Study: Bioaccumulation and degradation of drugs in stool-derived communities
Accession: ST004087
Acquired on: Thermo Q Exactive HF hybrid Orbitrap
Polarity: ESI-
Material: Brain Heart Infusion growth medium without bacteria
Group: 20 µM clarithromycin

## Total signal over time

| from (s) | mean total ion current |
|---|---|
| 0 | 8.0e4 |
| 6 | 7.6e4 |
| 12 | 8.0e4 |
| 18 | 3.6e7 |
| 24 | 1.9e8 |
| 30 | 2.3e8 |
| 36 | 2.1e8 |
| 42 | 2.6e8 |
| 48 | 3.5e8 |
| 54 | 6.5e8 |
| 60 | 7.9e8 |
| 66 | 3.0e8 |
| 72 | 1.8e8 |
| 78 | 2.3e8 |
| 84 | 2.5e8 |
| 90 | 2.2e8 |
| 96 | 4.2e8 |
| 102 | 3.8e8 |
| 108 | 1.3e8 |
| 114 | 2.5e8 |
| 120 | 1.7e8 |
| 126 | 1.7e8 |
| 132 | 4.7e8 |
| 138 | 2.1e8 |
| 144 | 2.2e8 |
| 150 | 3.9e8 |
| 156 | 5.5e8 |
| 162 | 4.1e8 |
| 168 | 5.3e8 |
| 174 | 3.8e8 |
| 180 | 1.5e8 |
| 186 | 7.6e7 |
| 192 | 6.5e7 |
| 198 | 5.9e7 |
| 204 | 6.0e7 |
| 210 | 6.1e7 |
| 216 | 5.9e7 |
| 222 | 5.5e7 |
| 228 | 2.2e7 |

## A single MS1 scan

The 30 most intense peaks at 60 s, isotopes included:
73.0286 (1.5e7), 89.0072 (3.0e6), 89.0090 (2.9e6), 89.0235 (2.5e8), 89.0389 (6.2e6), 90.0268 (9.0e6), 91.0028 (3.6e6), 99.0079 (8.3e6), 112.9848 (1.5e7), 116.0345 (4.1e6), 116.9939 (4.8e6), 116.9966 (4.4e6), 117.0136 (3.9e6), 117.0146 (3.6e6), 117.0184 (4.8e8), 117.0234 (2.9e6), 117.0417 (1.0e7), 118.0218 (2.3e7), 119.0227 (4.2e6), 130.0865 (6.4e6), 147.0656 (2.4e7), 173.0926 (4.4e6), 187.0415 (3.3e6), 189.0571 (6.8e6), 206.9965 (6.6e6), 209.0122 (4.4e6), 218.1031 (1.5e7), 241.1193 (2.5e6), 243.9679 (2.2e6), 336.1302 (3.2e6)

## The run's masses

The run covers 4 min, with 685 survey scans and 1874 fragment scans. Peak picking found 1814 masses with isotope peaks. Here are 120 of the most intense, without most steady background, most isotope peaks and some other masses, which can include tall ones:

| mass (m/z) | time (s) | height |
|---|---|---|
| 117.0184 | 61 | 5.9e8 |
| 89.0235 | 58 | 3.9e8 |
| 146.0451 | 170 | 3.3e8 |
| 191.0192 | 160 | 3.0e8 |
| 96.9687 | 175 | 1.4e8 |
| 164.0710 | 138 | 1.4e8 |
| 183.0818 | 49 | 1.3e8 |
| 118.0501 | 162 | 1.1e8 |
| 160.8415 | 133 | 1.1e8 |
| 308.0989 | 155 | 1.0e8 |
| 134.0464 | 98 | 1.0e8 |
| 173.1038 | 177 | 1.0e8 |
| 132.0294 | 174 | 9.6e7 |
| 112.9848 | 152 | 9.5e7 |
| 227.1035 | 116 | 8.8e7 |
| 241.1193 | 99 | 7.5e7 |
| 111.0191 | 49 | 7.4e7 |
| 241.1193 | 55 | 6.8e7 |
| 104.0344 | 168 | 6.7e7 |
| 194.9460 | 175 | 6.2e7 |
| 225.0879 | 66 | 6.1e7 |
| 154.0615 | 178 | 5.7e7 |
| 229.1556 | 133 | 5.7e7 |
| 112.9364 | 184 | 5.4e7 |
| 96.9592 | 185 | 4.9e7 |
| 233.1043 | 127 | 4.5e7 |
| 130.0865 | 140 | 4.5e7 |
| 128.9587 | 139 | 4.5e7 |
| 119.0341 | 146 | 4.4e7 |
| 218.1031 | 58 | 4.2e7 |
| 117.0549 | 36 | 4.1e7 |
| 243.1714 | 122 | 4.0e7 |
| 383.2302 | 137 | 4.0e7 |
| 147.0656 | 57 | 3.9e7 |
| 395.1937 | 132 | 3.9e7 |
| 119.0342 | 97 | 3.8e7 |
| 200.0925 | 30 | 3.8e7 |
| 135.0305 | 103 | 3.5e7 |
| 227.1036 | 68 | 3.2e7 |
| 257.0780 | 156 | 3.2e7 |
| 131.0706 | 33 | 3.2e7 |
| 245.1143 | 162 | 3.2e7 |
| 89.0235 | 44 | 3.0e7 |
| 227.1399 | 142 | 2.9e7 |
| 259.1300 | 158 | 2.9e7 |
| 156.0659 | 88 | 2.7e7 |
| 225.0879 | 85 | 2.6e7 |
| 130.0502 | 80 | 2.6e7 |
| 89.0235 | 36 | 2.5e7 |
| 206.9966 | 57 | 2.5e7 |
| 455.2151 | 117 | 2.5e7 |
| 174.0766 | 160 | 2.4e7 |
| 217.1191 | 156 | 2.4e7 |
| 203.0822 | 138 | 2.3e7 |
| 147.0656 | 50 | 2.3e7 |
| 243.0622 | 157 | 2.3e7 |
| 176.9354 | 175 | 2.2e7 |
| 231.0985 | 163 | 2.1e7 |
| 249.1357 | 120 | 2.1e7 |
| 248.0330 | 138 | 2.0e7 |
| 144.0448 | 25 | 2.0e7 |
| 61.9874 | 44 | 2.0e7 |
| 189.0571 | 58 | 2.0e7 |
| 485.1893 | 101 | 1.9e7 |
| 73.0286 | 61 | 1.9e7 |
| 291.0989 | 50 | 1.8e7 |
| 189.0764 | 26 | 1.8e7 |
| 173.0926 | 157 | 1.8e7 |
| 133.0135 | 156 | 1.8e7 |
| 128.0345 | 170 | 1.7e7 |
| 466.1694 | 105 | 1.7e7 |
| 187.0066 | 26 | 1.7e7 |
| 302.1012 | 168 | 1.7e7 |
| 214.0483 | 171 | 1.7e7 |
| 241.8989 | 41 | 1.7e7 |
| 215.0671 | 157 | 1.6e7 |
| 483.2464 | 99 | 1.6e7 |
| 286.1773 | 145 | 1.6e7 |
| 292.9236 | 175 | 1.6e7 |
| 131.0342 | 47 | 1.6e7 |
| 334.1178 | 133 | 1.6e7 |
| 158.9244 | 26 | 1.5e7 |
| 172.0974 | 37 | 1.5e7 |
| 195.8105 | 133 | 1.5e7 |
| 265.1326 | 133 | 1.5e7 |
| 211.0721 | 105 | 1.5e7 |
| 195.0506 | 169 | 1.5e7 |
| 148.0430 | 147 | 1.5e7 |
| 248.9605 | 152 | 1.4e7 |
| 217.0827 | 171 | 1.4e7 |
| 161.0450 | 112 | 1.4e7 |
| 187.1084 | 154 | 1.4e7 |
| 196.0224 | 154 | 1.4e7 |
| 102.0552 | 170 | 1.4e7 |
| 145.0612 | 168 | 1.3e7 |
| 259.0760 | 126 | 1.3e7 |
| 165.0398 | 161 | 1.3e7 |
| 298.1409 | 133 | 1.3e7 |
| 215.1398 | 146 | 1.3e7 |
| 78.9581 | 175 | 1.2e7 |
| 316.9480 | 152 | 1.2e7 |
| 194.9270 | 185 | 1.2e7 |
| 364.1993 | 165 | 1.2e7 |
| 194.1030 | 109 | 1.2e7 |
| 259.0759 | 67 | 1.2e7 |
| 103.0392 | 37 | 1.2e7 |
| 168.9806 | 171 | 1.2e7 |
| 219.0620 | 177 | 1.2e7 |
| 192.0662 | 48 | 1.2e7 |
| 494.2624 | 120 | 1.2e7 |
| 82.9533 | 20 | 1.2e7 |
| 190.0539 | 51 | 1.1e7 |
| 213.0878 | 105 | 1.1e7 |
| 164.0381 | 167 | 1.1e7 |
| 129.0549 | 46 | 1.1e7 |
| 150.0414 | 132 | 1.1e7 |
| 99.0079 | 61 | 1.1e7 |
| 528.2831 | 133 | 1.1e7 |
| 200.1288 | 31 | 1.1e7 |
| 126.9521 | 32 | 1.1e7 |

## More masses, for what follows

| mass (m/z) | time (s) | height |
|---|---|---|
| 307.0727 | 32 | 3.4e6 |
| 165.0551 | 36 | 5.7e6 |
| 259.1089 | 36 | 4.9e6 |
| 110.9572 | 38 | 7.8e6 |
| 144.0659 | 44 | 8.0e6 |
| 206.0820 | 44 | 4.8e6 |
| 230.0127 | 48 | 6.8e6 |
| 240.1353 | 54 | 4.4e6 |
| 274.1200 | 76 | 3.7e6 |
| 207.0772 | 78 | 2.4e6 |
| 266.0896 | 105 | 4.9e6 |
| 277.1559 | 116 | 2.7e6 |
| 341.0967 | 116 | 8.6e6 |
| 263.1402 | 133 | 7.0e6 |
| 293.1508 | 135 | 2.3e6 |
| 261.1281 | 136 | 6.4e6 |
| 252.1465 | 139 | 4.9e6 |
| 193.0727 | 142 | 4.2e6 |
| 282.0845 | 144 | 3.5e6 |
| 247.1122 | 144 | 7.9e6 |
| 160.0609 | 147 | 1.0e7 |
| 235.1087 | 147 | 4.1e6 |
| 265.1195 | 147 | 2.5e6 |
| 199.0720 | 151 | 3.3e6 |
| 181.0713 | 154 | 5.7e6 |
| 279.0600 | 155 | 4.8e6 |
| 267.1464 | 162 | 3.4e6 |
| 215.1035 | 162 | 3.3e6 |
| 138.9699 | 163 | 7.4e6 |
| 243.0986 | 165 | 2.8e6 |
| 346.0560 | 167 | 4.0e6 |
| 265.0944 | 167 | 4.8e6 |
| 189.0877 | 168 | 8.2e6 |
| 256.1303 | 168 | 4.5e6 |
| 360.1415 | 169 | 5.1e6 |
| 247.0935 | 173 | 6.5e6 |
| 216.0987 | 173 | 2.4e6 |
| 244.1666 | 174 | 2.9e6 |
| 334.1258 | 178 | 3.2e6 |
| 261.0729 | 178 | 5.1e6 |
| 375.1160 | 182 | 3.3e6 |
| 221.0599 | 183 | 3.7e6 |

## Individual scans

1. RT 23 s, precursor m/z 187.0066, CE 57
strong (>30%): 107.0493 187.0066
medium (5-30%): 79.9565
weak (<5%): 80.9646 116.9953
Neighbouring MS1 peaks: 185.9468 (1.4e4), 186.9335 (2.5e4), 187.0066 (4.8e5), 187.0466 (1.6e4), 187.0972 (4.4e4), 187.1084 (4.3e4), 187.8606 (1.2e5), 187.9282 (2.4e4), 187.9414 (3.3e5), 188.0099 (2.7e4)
[M-H]- of C7H8O4S, probably p-Cresol sulfate, Cc1ccc(OS(=O)(=O)O)cc1. (p = 0.73).
Chance of each structure for C7H8O4S [M-H]-: p-Cresol sulfate, Cc1ccc(OS(=O)(=O)O)cc1: 0.73 | o-cresol sulfate, Cc1ccccc1OS(=O)(=O)O: 0.05 | none of these: 0.22
Fragment ions: 80.9646: HO3S- | 107.0493: C7H7O- (SO3 lost) | 187.0066: C7H7O4S- (precursor)

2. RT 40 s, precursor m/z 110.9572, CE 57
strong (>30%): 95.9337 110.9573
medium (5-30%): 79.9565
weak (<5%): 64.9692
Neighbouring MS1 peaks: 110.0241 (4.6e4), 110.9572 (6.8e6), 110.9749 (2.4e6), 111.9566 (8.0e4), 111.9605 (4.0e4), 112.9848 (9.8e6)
[M-H]- of CH4O2S2; best candidate, uncertain: (sulfanylsulfonyl)methane, CS(=O)(=O)S. (p = 0.53).
Chance of each structure for CH4O2S2 [M-H]-: (sulfanylsulfonyl)methane, CS(=O)(=O)S: 0.53 | sulfinosulfanylmethane, CSS(=O)O: 0.14 | none of these: 0.33
Fragment ions: 64.9692: HO2S- (CH2S lost) | 110.9573: CH3O2S2- (precursor)

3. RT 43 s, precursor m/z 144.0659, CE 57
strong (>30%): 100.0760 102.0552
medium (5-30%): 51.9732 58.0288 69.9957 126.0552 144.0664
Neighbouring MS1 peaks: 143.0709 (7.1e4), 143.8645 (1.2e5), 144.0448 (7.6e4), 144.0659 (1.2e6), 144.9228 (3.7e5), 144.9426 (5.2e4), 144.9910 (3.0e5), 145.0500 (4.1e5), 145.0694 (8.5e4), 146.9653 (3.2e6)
[M-H]- of C6H11NO3, probably 4-acetamidobutanoate, CC(=O)NCCCC(=O)O. (p = 0.89).
Chance of each structure for C6H11NO3 [M-H]-: 4-acetamidobutanoate, CC(=O)NCCCC(=O)O: 0.89 | none of these: 0.11
Fragment ions: 58.0288: C2H4NO- (C4H6O2 lost) | 100.0760: C5H10NO- (CO2 lost) | 102.0552: C4H8NO2- (C2H2O lost) | 126.0552: C6H8NO2- (H2O lost) | 144.0664: C6H10NO3- (precursor)

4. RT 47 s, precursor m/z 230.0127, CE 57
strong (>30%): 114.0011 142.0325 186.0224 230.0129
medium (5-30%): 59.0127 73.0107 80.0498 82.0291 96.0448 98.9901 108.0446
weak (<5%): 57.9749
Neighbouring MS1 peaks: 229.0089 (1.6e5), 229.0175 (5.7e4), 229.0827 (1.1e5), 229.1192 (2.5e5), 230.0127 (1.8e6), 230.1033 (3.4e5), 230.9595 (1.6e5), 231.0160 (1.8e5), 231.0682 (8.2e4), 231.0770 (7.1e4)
[M-H]- of C8H9NO5S; best candidate, uncertain: O=C(O)C1CSC2(C(=O)O)CCC(=O)N12. (p = 0.54).
Chance of each structure for C8H9NO5S [M-H]-: O=C(O)C1CSC2(C(=O)O)CCC(=O)N12: 0.54 | none of these: 0.46
Fragment ions: 57.9749: CNS- | 59.0127: C2H3O2- | 73.0107: C3H5S- | 80.0498: C5H6N- | 82.0291: C4H4NO- | 96.0448: C5H6NO- | 98.9901: C4H3OS- | 108.0446: C6H6NO- | 114.0011: C4H4NOS- | 142.0325: C6H8NOS- (C2O4 lost) | 186.0224: C7H8NO3S- (CO2 lost) | 230.0129: C8H8NO5S- (precursor)

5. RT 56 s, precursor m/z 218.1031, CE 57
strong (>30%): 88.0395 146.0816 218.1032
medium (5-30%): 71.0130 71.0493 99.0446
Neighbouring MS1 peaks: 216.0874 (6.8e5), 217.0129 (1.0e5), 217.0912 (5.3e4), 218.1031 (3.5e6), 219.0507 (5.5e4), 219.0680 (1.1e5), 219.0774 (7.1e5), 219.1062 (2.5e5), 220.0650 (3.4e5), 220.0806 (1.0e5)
[M-H]- of pantothenic acid (C9H17NO5); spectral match. CC(C)(CO)C(O)C(=O)NCCC(=O)O.
Fragment ions: 71.0130: C3H3O2- | 71.0493: C4H7O- | 88.0395: C3H6NO2- | 99.0446: C5H7O2- | 146.0816: C6H12NO3- (C3H4O2 lost) | 218.1032: C9H16NO5- (precursor)

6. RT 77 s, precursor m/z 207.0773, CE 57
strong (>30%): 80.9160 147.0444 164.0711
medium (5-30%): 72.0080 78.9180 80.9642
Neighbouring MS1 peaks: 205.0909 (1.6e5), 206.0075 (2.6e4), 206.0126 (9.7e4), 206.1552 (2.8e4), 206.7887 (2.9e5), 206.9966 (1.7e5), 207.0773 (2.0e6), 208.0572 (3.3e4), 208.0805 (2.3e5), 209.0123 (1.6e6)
[M-H]- of C10H12N2O3, probably N-carbamoylphenylalanine, NC(=O)NC(Cc1ccccc1)C(=O)O. (p = 0.77).
Chance of each structure for C10H12N2O3 [M-H]-: N-carbamoylphenylalanine, NC(=O)NC(Cc1ccccc1)C(=O)O: 0.77 | none of these: 0.23
Fragment ions: 72.0080: C2H2NO2- | 147.0444: C9H7O2- (CH4N2O lost) | 164.0711: C9H10NO2- (HNCO lost)

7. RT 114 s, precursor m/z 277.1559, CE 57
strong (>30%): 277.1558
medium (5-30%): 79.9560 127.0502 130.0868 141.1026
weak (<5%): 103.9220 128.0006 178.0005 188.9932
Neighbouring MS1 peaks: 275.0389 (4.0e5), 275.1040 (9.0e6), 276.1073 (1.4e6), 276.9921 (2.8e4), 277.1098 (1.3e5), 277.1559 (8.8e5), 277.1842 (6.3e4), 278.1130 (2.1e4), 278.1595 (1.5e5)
Tentatively H-Phe-Leu-OH, CC(C)CC(NC(=O)C(N)Cc1ccccc1)C(=O)O or a related isomer (C15H22N2O3, [M-H]-). (p = 0.63).
Chance of each structure for C15H22N2O3 [M-H]-: H-Phe-Leu-OH, CC(C)CC(NC(=O)C(N)Cc1ccccc1)C(=O)O: 0.28 | Phenylalanylisoleucine, CCC(C)C(NC(=O)C(N)Cc1ccccc1)C(=O)O: 0.20 | none of these: 0.52
Fragment ions: 127.0502: C5H7N2O2- | 130.0868: C6H12NO2- | 141.1026: C7H13N2O- | 277.1558: C15H21N2O3- (precursor)

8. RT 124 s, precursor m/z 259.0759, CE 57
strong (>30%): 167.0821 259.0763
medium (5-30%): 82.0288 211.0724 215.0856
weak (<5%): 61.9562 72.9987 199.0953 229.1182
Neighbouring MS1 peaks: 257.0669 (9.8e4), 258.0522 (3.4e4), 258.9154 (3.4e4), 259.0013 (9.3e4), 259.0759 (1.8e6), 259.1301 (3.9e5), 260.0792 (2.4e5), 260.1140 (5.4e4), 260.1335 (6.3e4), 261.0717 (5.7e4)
Likely PyroGlu-Met, CSCCC(NC(=O)C1CCC(=O)N1)C(=O)O or a close isomer (C10H16N2O4S, [M-H]-). (p = 0.71).
Fragment ions: 82.0288: C4H4NO- | 167.0821: C8H11N2O2- (C2H4O2S lost) | 199.0953: C10H15O4- (N2S lost) | 211.0724: C9H11N2O4- (CH4S lost) | 215.0856: C9H15N2O2S- (CO2 lost) | 259.0763: C10H15N2O4S- (precursor)

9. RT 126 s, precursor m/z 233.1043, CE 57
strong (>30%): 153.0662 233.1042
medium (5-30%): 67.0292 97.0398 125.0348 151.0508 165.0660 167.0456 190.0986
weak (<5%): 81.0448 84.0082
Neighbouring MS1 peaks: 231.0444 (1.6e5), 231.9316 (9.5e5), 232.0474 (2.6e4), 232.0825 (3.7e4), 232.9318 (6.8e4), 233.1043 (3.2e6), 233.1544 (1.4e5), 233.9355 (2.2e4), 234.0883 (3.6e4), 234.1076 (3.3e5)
Tentative: Cyclo(his-pro) (C11H14N4O2, [M-H]-), O=C1NC(Cc2cnc[nH]2)C(=O)N2CCCC12, or a close isomer.
Fragment ions: 67.0292: C3H3N2- | 81.0448: C4H5N2- | 84.0082: C3H2NO2- | 97.0398: C4H5N2O- | 125.0348: C5H5N2O2- | 151.0508: C7H7N2O2- (C4H6N2 lost) | 153.0662: C7H9N2O2- (C4H4N2 lost) | 165.0660: C8H9N2O2- (C3H4N2 lost) | 190.0986: C10H12N3O- (HNCO lost) | 233.1042: C11H13N4O2- (precursor)

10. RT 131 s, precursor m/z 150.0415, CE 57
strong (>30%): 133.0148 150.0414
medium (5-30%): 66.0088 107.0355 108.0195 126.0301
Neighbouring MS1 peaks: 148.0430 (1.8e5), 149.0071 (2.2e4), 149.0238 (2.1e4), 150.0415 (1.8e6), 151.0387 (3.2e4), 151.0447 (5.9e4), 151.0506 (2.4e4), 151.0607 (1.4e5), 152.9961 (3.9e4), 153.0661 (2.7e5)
C5H5N5O, seen as [M-H]-. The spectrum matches guanine, Nc1nc2nc[nH]c2c(=O)[nH]1 (MSI level 2).
Fragment ions: 107.0355: C4H3N4- (HNCO lost) | 108.0195: C4H2N3O- (CH2N2 lost) | 150.0414: C5H4N5O- (precursor)

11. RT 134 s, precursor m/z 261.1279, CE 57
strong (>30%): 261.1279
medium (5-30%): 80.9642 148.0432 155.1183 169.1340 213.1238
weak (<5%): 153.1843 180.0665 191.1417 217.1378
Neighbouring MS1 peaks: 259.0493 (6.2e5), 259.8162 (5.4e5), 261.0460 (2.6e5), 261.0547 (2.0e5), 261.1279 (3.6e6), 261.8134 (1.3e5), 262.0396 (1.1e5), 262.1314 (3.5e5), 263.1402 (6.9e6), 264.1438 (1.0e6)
Tentatively Leu-met, CSCCC(NC(=O)C(N)CC(C)C)C(=O)O or a related isomer (C11H22N2O3S, [M-H]-). (p = 0.54).
Chance of each structure for C11H22N2O3S [M-H]-: H-Ile-Met-OH, CCC(C)C(N)C(=O)NC(CCSC)C(=O)O: 0.18 | Leu-met, CSCCC(NC(=O)C(N)CC(C)C)C(=O)O: 0.18 | none of these: 0.64
Fragment ions: 80.9642: HO3S- | 148.0432: C5H10NO2S- | 155.1183: C8H15N2O- | 169.1340: C9H17N2O- (C2H4O2S lost) | 213.1238: C10H17N2O3- (CH4S lost) | 217.1378: C10H21N2OS- (CO2 lost) | 261.1279: C11H21N2O3S- (precursor)

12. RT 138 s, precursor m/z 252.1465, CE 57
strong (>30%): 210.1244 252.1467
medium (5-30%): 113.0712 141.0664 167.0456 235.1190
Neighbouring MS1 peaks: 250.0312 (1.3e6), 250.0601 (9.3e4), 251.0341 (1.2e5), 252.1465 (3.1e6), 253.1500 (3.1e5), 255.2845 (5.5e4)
Tentatively Verpacamide A, NC(N)=NCCCC1NC(=O)C2CCCN2C1=O or a related isomer (C11H19N5O2, [M-H]-). (p = 0.62).
Fragment ions: 113.0712: C5H9N2O- | 141.0664: C6H9N2O2- | 210.1244: C10H16N3O2- (CH2N2 lost) | 235.1190: C11H15N4O2- (NH3 lost) | 252.1467: C11H18N5O2- (precursor)

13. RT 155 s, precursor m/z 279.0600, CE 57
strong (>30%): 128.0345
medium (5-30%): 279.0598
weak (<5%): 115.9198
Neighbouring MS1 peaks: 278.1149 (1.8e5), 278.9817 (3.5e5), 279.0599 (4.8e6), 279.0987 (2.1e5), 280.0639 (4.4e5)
Tentatively PyroGlu-Glu, O=C(O)CCC(NC(=O)C1CCC(=O)N1)C(=O)O or a related isomer (C10H14N2O6, [M+Na-2H]-). This ion alone may not settle the call. (p = 0.65).
Fragment ions: 128.0345: C5H6NO3- | 279.0598: C10H12N2NaO6- (precursor)

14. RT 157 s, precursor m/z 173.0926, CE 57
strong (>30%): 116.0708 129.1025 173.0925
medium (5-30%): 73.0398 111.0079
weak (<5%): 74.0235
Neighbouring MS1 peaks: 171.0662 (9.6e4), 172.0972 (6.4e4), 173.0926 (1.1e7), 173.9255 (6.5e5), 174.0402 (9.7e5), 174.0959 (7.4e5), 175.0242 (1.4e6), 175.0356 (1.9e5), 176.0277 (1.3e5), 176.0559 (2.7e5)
[M-H]-, C7H14N2O3, C(N=C(O)CN)(C(=O)O)C(C)C, Gly-Val [level 2].
Fragment ions: 73.0398: C2H5N2O- | 116.0708: C5H10NO2- (C2H3NO lost) | 129.1025: C6H13N2O- (CO2 lost) | 173.0925: C7H13N2O3- (precursor)

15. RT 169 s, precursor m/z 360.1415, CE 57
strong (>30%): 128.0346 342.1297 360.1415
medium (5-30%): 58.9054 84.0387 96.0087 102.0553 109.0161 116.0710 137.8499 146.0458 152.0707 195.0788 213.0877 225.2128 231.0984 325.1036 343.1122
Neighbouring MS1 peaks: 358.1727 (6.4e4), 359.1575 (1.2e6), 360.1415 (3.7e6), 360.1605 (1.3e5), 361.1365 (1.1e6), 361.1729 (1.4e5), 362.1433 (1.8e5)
Tentatively Asp-Val-Glu, CC(C)C(NC(=O)C(N)CC(=O)O)C(=O)NC(CCC(=O)O)C(=O)O or a related isomer (C14H23N3O8, [M-H]-). (p = 0.70).
Fragment ions: 96.0087: C4H2NO2- | 102.0553: C4H8NO2- | 116.0710: C5H10NO2- | 128.0346: C5H6NO3- | 146.0458: C5H8NO4- | 152.0707: C8H10NO2- | 213.0877: C9H13N2O4- | 231.0984: C9H15N2O5- | 325.1036: C14H17N2O7- (H2O + NH3 lost) | 342.1297: C14H20N3O7- (H2O lost) | 343.1122: C14H19N2O8- (NH3 lost) | 360.1415: C14H22N3O8- (precursor)

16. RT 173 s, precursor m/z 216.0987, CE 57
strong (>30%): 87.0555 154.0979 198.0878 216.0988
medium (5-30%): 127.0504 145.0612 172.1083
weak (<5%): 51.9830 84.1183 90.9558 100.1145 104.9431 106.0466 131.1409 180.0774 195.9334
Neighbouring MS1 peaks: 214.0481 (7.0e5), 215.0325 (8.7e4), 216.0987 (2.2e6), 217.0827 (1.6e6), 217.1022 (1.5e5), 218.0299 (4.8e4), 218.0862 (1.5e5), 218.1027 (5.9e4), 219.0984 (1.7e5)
Putatively Alanyl-l-glutamine (C8H15N3O4, [M-H]-): CC(N)C(=O)NC(CCC(N)=O)C(=O)O.
Fragment ions: 87.0555: C3H7N2O- | 127.0504: C5H7N2O2- (C3H7NO2 lost) | 145.0612: C5H9N2O3- (C3H5NO lost) | 154.0979: C7H12N3O- (CH2O3 lost) | 172.1083: C7H14N3O2- (CO2 lost) | 180.0774: C8H10N3O2- (2 H2O lost) | 198.0878: C8H12N3O3- (H2O lost) | 216.0988: C8H14N3O4- (precursor)

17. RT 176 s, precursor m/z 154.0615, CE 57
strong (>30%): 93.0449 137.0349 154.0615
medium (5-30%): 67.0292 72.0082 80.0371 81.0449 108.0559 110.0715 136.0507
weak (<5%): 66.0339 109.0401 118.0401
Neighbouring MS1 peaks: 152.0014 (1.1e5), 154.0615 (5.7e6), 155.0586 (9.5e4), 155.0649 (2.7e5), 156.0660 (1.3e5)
[M-H]- of histidine (C6H9N3O2); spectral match. NC(Cc1cnc[nH]1)C(=O)O.
Fragment ions: 66.0339: C4H4N- (C2H4N2O2 lost) | 67.0292: C3H3N2- (C3H5NO2 lost) | 72.0082: C2H2NO2- (C4H6N2 lost) | 81.0449: C4H5N2- (C2H3NO2 lost) | 93.0449: C5H5N2- (CH3NO2 lost) | 108.0559: C5H6N3- (CH2O2 lost) | 109.0401: C5H5N2O- (CH3NO lost) | 110.0715: C5H8N3- (CO2 lost) | 118.0401: C6H4N3- (2 H2O lost) | 136.0507: C6H6N3O- (H2O lost) | 137.0349: C6H5N2O2- (NH3 lost) | 154.0615: C6H8N3O2- (precursor)

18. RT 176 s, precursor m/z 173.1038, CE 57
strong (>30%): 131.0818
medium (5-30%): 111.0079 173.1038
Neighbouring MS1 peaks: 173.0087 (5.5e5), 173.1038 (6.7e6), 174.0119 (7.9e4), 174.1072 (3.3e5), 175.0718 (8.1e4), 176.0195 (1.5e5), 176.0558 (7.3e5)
Best structure, with high confidence: Arginine, NC(N)=NCCCC(N)C(=O)O (C6H14N4O2, [M-H]-). (p = 0.92).
Chance of each structure for C6H14N4O2 [M-H]-: Arginine, NC(N)=NCCCC(N)C(=O)O: 0.92 | none of these: 0.08
Fragment ions: 131.0818: C5H11N2O2- (CH2N2 lost) | 173.1038: C6H13N4O2- (precursor)

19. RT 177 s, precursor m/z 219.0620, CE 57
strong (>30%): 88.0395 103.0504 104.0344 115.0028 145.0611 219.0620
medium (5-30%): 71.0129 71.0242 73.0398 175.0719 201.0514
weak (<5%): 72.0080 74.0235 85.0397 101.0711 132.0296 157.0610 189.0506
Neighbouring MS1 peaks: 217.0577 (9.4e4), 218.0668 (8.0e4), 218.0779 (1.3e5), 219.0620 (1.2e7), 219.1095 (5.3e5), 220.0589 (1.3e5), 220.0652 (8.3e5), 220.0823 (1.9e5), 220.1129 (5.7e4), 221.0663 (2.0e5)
Tentatively H-ser-asp-oh, NC(CO)C(=O)NC(CC(=O)O)C(=O)O or a related isomer (C7H12N2O6, [M-H]-). (p = 0.63).
Fragment ions: 71.0129: C3H3O2- | 71.0242: C2H3N2O- | 72.0080: C2H2NO2- | 73.0398: C2H5N2O- | 74.0235: C2H4NO2- | 85.0397: C3H5N2O- | 88.0395: C3H6NO2- | 101.0711: C4H9N2O- | 103.0504: C3H7N2O2- | 104.0344: C3H6NO3- | 115.0028: C4H3O4- | 132.0296: C4H6NO4- (C3H5NO2 lost) | 145.0611: C5H9N2O3- (C2H2O3 lost) | 157.0610: C6H9N2O3- (CH2O3 lost) | 175.0719: C6H11N2O4- (CO2 lost) | 189.0506: C6H9N2O5- (CH2O lost) | 201.0514: C7H9N2O5- (H2O lost) | 219.0620: C7H11N2O6- (precursor)

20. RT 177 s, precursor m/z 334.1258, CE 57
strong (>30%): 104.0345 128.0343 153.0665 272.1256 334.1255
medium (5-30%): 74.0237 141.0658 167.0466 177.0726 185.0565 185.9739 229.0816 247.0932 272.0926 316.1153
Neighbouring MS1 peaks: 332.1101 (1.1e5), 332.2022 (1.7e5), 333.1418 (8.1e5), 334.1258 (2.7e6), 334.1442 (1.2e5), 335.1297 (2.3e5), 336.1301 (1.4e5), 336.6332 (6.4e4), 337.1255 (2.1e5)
Tentatively Thr-Glu-Ser, CC(O)C(N)C(=O)NC(CCC(=O)O)C(=O)NC(CO)C(=O)O or a related isomer (C12H21N3O8, [M-H]-). (p = 0.58). Class: Polypeptides.
Fragment ions: 74.0237: C2H4NO2- | 104.0345: C3H6NO3- | 128.0343: C5H6NO3- | 141.0658: C6H9N2O2- | 153.0665: C7H9N2O2- | 185.0565: C7H9N2O4- | 229.0816: C9H13N2O5- | 247.0932: C9H15N2O6- (C3H5NO2 lost) | 272.1256: C11H18N3O5- (CH2O3 lost) | 316.1153: C12H18N3O7- (H2O lost) | 334.1255: C12H20N3O8- (precursor)

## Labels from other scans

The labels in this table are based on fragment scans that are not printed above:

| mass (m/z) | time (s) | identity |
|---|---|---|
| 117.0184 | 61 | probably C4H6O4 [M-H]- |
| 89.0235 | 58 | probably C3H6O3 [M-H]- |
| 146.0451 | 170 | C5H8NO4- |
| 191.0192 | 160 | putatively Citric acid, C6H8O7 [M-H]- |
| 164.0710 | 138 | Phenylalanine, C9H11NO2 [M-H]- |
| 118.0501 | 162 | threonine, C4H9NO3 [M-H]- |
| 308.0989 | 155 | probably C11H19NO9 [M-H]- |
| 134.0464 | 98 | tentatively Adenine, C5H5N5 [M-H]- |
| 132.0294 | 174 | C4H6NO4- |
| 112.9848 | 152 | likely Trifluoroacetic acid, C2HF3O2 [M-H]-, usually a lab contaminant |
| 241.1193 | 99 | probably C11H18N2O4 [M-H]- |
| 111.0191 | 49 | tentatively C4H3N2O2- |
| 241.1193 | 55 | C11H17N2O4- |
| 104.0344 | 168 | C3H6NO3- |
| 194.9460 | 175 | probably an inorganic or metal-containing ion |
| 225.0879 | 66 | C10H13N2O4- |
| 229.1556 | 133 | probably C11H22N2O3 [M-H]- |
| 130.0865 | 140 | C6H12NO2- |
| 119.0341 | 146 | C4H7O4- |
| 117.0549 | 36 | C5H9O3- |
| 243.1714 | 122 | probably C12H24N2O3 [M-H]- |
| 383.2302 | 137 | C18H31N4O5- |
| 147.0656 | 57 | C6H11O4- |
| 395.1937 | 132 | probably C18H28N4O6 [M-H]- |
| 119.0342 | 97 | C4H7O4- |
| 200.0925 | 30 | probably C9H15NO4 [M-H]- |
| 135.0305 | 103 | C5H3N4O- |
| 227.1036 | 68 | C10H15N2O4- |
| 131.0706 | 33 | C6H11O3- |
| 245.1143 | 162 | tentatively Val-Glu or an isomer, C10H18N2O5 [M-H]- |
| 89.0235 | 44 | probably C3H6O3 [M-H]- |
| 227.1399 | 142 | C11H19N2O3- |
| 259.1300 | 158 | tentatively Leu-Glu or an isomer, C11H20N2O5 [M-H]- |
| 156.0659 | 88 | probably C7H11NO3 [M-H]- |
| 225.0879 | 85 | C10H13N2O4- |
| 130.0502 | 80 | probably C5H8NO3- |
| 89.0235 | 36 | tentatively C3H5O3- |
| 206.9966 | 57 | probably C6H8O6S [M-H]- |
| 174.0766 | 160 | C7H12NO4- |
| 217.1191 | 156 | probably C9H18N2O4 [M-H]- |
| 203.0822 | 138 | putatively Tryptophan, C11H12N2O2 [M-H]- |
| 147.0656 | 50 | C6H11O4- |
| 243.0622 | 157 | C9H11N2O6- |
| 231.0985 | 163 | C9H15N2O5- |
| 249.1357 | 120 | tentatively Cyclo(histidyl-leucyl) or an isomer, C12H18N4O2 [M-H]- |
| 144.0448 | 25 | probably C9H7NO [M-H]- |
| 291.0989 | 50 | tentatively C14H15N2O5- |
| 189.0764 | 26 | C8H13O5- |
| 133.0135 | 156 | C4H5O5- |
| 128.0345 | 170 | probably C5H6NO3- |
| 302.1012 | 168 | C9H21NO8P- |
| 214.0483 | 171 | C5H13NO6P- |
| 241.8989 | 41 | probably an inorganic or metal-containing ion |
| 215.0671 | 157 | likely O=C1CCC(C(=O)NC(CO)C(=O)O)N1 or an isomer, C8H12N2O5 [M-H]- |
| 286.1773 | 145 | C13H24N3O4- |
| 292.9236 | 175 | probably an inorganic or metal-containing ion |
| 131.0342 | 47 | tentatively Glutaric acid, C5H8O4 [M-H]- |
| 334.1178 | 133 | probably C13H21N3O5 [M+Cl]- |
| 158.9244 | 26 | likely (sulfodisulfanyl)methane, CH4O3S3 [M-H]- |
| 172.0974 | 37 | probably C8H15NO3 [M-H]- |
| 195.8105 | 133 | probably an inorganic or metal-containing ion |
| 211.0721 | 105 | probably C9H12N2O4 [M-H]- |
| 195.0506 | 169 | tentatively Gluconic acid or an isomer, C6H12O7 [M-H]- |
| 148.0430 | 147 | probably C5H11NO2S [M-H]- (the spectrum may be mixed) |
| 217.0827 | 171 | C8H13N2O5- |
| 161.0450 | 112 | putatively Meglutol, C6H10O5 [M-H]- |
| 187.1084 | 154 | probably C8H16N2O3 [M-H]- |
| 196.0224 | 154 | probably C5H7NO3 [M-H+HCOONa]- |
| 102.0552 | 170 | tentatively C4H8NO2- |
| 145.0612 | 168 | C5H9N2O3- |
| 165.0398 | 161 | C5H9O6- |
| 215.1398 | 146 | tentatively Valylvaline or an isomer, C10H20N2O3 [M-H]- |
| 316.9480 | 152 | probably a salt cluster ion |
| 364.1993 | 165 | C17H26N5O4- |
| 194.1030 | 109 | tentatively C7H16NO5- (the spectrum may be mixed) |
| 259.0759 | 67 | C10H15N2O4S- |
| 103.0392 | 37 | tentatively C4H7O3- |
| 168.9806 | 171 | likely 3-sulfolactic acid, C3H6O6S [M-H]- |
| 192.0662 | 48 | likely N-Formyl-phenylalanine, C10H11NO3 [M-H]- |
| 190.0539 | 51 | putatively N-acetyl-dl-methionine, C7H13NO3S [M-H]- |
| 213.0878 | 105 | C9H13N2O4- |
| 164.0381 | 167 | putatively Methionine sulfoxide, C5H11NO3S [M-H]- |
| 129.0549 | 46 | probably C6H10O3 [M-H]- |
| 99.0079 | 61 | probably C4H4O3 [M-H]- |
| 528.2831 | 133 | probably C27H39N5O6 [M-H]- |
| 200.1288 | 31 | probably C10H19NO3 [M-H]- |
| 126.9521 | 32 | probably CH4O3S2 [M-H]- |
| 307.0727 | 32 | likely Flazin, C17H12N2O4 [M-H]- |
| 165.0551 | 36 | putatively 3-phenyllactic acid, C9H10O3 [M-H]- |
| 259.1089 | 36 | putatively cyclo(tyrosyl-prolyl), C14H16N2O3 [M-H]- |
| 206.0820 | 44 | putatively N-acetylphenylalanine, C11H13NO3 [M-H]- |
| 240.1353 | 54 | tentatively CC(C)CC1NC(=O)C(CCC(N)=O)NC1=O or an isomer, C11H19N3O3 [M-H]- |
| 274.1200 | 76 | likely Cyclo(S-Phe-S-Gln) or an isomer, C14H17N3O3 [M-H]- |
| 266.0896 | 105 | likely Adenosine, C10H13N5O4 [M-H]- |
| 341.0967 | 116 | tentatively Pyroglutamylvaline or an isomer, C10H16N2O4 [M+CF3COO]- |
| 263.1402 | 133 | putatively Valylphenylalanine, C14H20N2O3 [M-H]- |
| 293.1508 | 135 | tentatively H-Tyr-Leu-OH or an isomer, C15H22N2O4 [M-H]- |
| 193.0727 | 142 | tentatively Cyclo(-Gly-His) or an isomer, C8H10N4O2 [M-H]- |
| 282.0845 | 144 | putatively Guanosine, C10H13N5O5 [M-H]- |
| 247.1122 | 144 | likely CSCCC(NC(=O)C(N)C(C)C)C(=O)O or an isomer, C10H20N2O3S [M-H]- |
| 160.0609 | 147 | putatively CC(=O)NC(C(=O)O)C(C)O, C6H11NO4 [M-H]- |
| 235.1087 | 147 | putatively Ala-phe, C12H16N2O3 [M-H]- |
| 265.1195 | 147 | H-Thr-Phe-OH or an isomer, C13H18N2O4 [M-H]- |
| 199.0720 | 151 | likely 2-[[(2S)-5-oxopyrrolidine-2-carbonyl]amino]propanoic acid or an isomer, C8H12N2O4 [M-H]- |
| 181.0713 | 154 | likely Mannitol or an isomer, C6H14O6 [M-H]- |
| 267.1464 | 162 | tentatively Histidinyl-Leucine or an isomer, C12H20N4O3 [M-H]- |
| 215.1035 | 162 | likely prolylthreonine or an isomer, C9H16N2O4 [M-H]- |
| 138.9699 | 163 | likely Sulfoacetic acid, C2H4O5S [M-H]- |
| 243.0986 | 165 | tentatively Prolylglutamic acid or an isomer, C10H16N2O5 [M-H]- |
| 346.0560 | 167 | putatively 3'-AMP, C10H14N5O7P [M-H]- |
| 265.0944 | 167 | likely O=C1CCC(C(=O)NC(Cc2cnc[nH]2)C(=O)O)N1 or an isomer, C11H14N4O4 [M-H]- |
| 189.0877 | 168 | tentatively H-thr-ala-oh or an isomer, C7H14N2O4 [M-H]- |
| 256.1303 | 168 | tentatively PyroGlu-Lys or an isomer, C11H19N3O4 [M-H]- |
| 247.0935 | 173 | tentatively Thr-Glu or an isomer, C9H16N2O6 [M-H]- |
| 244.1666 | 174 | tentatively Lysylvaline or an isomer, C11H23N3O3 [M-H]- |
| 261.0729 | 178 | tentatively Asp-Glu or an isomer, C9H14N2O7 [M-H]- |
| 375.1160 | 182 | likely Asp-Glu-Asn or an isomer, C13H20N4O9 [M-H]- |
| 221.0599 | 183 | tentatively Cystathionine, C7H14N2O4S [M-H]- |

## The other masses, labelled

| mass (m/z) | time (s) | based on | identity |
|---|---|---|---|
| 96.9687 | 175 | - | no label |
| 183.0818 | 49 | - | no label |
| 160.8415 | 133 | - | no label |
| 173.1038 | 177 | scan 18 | Arginine, C6H14N4O2 [M-H]- |
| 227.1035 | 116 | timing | probably [M-H]- of the molecule that gives 341.0967 (tentatively Pyroglutamylvaline or an isomer) |
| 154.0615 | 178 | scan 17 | putatively histidine, C6H9N3O2 [M-H]- |
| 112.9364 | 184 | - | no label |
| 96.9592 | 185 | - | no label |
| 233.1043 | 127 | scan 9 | tentatively Cyclo(his-pro) or an isomer, C11H14N4O2 [M-H]- |
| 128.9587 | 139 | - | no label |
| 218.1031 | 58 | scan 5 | putatively pantothenic acid, C9H17NO5 [M-H]- |
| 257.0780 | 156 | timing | probably [M-H]- of the molecule that gives 279.0600 (tentatively PyroGlu-Glu or an isomer) |
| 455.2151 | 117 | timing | probably [2M-H]- of the molecule that gives 341.0967 (tentatively Pyroglutamylvaline or an isomer) |
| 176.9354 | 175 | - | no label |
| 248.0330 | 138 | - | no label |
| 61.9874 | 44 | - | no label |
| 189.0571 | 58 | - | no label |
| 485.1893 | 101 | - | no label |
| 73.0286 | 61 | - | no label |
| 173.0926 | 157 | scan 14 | putatively Gly-Val, C7H14N2O3 [M-H]- |
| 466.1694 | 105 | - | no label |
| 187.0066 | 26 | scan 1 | likely p-Cresol sulfate, C7H8O4S [M-H]- |
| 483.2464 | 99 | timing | probably [2M-H]- of the molecule that gives 241.1193 (C11H18N2O4) |
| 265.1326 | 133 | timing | probably [M+Cl]- of the molecule that gives 229.1556 (C11H22N2O3) |
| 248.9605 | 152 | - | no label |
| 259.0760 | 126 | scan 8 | likely PyroGlu-Met or an isomer, C10H16N2O4S [M-H]- |
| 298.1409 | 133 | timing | probably [M-H]- of the molecule that gives 334.1178 (C13H21N3O5) |
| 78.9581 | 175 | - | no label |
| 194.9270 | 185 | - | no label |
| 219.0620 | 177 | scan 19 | tentatively H-ser-asp-oh or an isomer, C7H12N2O6 [M-H]- |
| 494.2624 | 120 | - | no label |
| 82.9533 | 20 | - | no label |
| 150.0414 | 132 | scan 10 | putatively guanine, C5H5N5O [M-H]- |
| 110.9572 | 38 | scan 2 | tentatively (sulfanylsulfonyl)methane, CH4O2S2 [M-H]- |
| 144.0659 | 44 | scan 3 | likely 4-acetamidobutanoate, C6H11NO3 [M-H]- |
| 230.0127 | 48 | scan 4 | tentatively O=C(O)C1CSC2(C(=O)O)CCC(=O)N12, C8H9NO5S [M-H]- |
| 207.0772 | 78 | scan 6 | likely N-carbamoylphenylalanine, C10H12N2O3 [M-H]- |
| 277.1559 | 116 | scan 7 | tentatively H-Phe-Leu-OH or an isomer, C15H22N2O3 [M-H]- |
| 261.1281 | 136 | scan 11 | tentatively Leu-met or an isomer, C11H22N2O3S [M-H]- |
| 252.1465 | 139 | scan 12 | tentatively Verpacamide A or an isomer, C11H19N5O2 [M-H]- |
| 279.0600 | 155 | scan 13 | tentatively PyroGlu-Glu or an isomer, C10H14N2O6 [M+Na-2H]- |
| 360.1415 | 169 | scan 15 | tentatively Asp-Val-Glu or an isomer, C14H23N3O8 [M-H]- |
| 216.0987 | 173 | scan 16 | putatively Alanyl-l-glutamine, C8H15N3O4 [M-H]- |
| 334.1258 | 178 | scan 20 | tentatively Thr-Glu-Ser or an isomer, C12H21N3O8 [M-H]- |

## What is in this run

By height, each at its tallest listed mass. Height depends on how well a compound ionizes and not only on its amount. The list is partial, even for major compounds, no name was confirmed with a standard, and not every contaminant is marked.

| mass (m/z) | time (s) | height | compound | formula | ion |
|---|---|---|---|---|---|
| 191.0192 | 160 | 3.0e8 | putatively Citric acid | C6H8O7 | [M-H]- |
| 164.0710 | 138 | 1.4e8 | Phenylalanine | C9H11NO2 | [M-H]- |
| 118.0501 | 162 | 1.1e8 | threonine | C4H9NO3 | [M-H]- |
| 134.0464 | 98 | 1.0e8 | tentatively Adenine | C5H5N5 | [M-H]- |
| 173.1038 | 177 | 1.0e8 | Arginine | C6H14N4O2 | [M-H]- |
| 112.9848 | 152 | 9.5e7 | likely Trifluoroacetic acid, usually a lab contaminant | C2HF3O2 | [M-H]- |
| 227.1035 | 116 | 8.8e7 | tentatively Pyroglutamylvaline or an isomer | C10H16N2O4 | probably [M-H]- |
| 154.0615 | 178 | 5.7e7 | putatively histidine | C6H9N3O2 | [M-H]- |
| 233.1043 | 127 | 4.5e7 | tentatively Cyclo(his-pro) or an isomer | C11H14N4O2 | [M-H]- |
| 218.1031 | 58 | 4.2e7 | putatively pantothenic acid | C9H17NO5 | [M-H]- |
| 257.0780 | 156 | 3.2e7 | tentatively PyroGlu-Glu or an isomer | C10H14N2O6 | probably [M-H]- |
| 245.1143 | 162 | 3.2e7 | tentatively Val-Glu or an isomer | C10H18N2O5 | [M-H]- |
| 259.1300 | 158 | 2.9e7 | tentatively Leu-Glu or an isomer | C11H20N2O5 | [M-H]- |
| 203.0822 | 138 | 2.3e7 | putatively Tryptophan | C11H12N2O2 | [M-H]- |
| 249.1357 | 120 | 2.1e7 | tentatively Cyclo(histidyl-leucyl) or an isomer | C12H18N4O2 | [M-H]- |
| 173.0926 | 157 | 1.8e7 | putatively Gly-Val | C7H14N2O3 | [M-H]- |
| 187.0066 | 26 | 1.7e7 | likely p-Cresol sulfate | C7H8O4S | [M-H]- |
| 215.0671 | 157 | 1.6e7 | likely O=C1CCC(C(=O)NC(CO)C(=O)O)N1 or an isomer | C8H12N2O5 | [M-H]- |
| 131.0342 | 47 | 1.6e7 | tentatively Glutaric acid | C5H8O4 | [M-H]- |
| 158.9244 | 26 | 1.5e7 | likely (sulfodisulfanyl)methane | CH4O3S3 | [M-H]- |
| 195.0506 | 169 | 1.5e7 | tentatively Gluconic acid or an isomer | C6H12O7 | [M-H]- |
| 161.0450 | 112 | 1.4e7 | putatively Meglutol | C6H10O5 | [M-H]- |
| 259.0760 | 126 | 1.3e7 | likely PyroGlu-Met or an isomer | C10H16N2O4S | [M-H]- |
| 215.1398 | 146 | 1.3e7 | tentatively Valylvaline or an isomer | C10H20N2O3 | [M-H]- |
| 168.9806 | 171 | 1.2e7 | likely 3-sulfolactic acid | C3H6O6S | [M-H]- |
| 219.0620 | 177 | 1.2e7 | tentatively H-ser-asp-oh or an isomer | C7H12N2O6 | [M-H]- |
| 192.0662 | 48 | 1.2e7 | likely N-Formyl-phenylalanine | C10H11NO3 | [M-H]- |
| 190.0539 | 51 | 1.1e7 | putatively N-acetyl-dl-methionine | C7H13NO3S | [M-H]- |
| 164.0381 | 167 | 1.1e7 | putatively Methionine sulfoxide | C5H11NO3S | [M-H]- |
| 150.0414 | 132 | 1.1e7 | putatively guanine | C5H5N5O | [M-H]- |
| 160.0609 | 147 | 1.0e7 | putatively CC(=O)NC(C(=O)O)C(C)O | C6H11NO4 | [M-H]- |
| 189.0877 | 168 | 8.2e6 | tentatively H-thr-ala-oh or an isomer | C7H14N2O4 | [M-H]- |
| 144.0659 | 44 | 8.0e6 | likely 4-acetamidobutanoate | C6H11NO3 | [M-H]- |
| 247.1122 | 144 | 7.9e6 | likely CSCCC(NC(=O)C(N)C(C)C)C(=O)O or an isomer | C10H20N2O3S | [M-H]- |
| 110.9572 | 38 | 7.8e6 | tentatively (sulfanylsulfonyl)methane | CH4O2S2 | [M-H]- |
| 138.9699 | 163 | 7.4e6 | likely Sulfoacetic acid | C2H4O5S | [M-H]- |
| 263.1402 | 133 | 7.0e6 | putatively Valylphenylalanine | C14H20N2O3 | [M-H]- |
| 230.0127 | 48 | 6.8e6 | tentatively O=C(O)C1CSC2(C(=O)O)CCC(=O)N12 | C8H9NO5S | [M-H]- |
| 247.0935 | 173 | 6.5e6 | tentatively Thr-Glu or an isomer | C9H16N2O6 | [M-H]- |
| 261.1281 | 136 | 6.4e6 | tentatively Leu-met or an isomer | C11H22N2O3S | [M-H]- |
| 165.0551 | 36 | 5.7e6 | putatively 3-phenyllactic acid | C9H10O3 | [M-H]- |
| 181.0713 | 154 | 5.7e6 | likely Mannitol or an isomer | C6H14O6 | [M-H]- |
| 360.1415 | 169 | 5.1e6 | tentatively Asp-Val-Glu or an isomer | C14H23N3O8 | [M-H]- |
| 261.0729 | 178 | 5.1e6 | tentatively Asp-Glu or an isomer | C9H14N2O7 | [M-H]- |
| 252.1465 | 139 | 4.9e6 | tentatively Verpacamide A or an isomer | C11H19N5O2 | [M-H]- |
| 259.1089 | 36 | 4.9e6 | putatively cyclo(tyrosyl-prolyl) | C14H16N2O3 | [M-H]- |
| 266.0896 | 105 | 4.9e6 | likely Adenosine | C10H13N5O4 | [M-H]- |
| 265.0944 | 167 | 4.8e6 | likely O=C1CCC(C(=O)NC(Cc2cnc[nH]2)C(=O)O)N1 or an isomer | C11H14N4O4 | [M-H]- |
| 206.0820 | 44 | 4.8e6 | putatively N-acetylphenylalanine | C11H13NO3 | [M-H]- |
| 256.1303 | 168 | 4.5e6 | tentatively PyroGlu-Lys or an isomer | C11H19N3O4 | [M-H]- |
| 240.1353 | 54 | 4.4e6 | tentatively CC(C)CC1NC(=O)C(CCC(N)=O)NC1=O or an isomer | C11H19N3O3 | [M-H]- |
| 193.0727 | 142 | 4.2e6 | tentatively Cyclo(-Gly-His) or an isomer | C8H10N4O2 | [M-H]- |
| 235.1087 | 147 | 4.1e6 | putatively Ala-phe | C12H16N2O3 | [M-H]- |
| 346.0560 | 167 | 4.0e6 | putatively 3'-AMP | C10H14N5O7P | [M-H]- |
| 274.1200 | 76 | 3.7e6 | likely Cyclo(S-Phe-S-Gln) or an isomer | C14H17N3O3 | [M-H]- |
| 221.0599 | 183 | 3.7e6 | tentatively Cystathionine | C7H14N2O4S | [M-H]- |
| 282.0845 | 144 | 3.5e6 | putatively Guanosine | C10H13N5O5 | [M-H]- |
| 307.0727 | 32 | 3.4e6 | likely Flazin | C17H12N2O4 | [M-H]- |
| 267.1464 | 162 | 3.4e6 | tentatively Histidinyl-Leucine or an isomer | C12H20N4O3 | [M-H]- |
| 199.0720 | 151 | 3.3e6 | likely 2-[[(2S)-5-oxopyrrolidine-2-carbonyl]amino]propanoic acid or an isomer | C8H12N2O4 | [M-H]- |
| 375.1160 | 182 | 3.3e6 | likely Asp-Glu-Asn or an isomer | C13H20N4O9 | [M-H]- |
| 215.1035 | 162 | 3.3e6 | likely prolylthreonine or an isomer | C9H16N2O4 | [M-H]- |
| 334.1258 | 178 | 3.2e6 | tentatively Thr-Glu-Ser or an isomer | C12H21N3O8 | [M-H]- |
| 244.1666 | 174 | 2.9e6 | tentatively Lysylvaline or an isomer | C11H23N3O3 | [M-H]- |
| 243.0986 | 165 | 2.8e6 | tentatively Prolylglutamic acid or an isomer | C10H16N2O5 | [M-H]- |
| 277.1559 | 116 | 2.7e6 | tentatively H-Phe-Leu-OH or an isomer | C15H22N2O3 | [M-H]- |
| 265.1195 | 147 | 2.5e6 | H-Thr-Phe-OH or an isomer | C13H18N2O4 | [M-H]- |
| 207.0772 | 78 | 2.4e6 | likely N-carbamoylphenylalanine | C10H12N2O3 | [M-H]- |
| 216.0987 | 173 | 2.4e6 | putatively Alanyl-l-glutamine | C8H15N3O4 | [M-H]- |
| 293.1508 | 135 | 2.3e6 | tentatively H-Tyr-Leu-OH or an isomer | C15H22N2O4 | [M-H]- |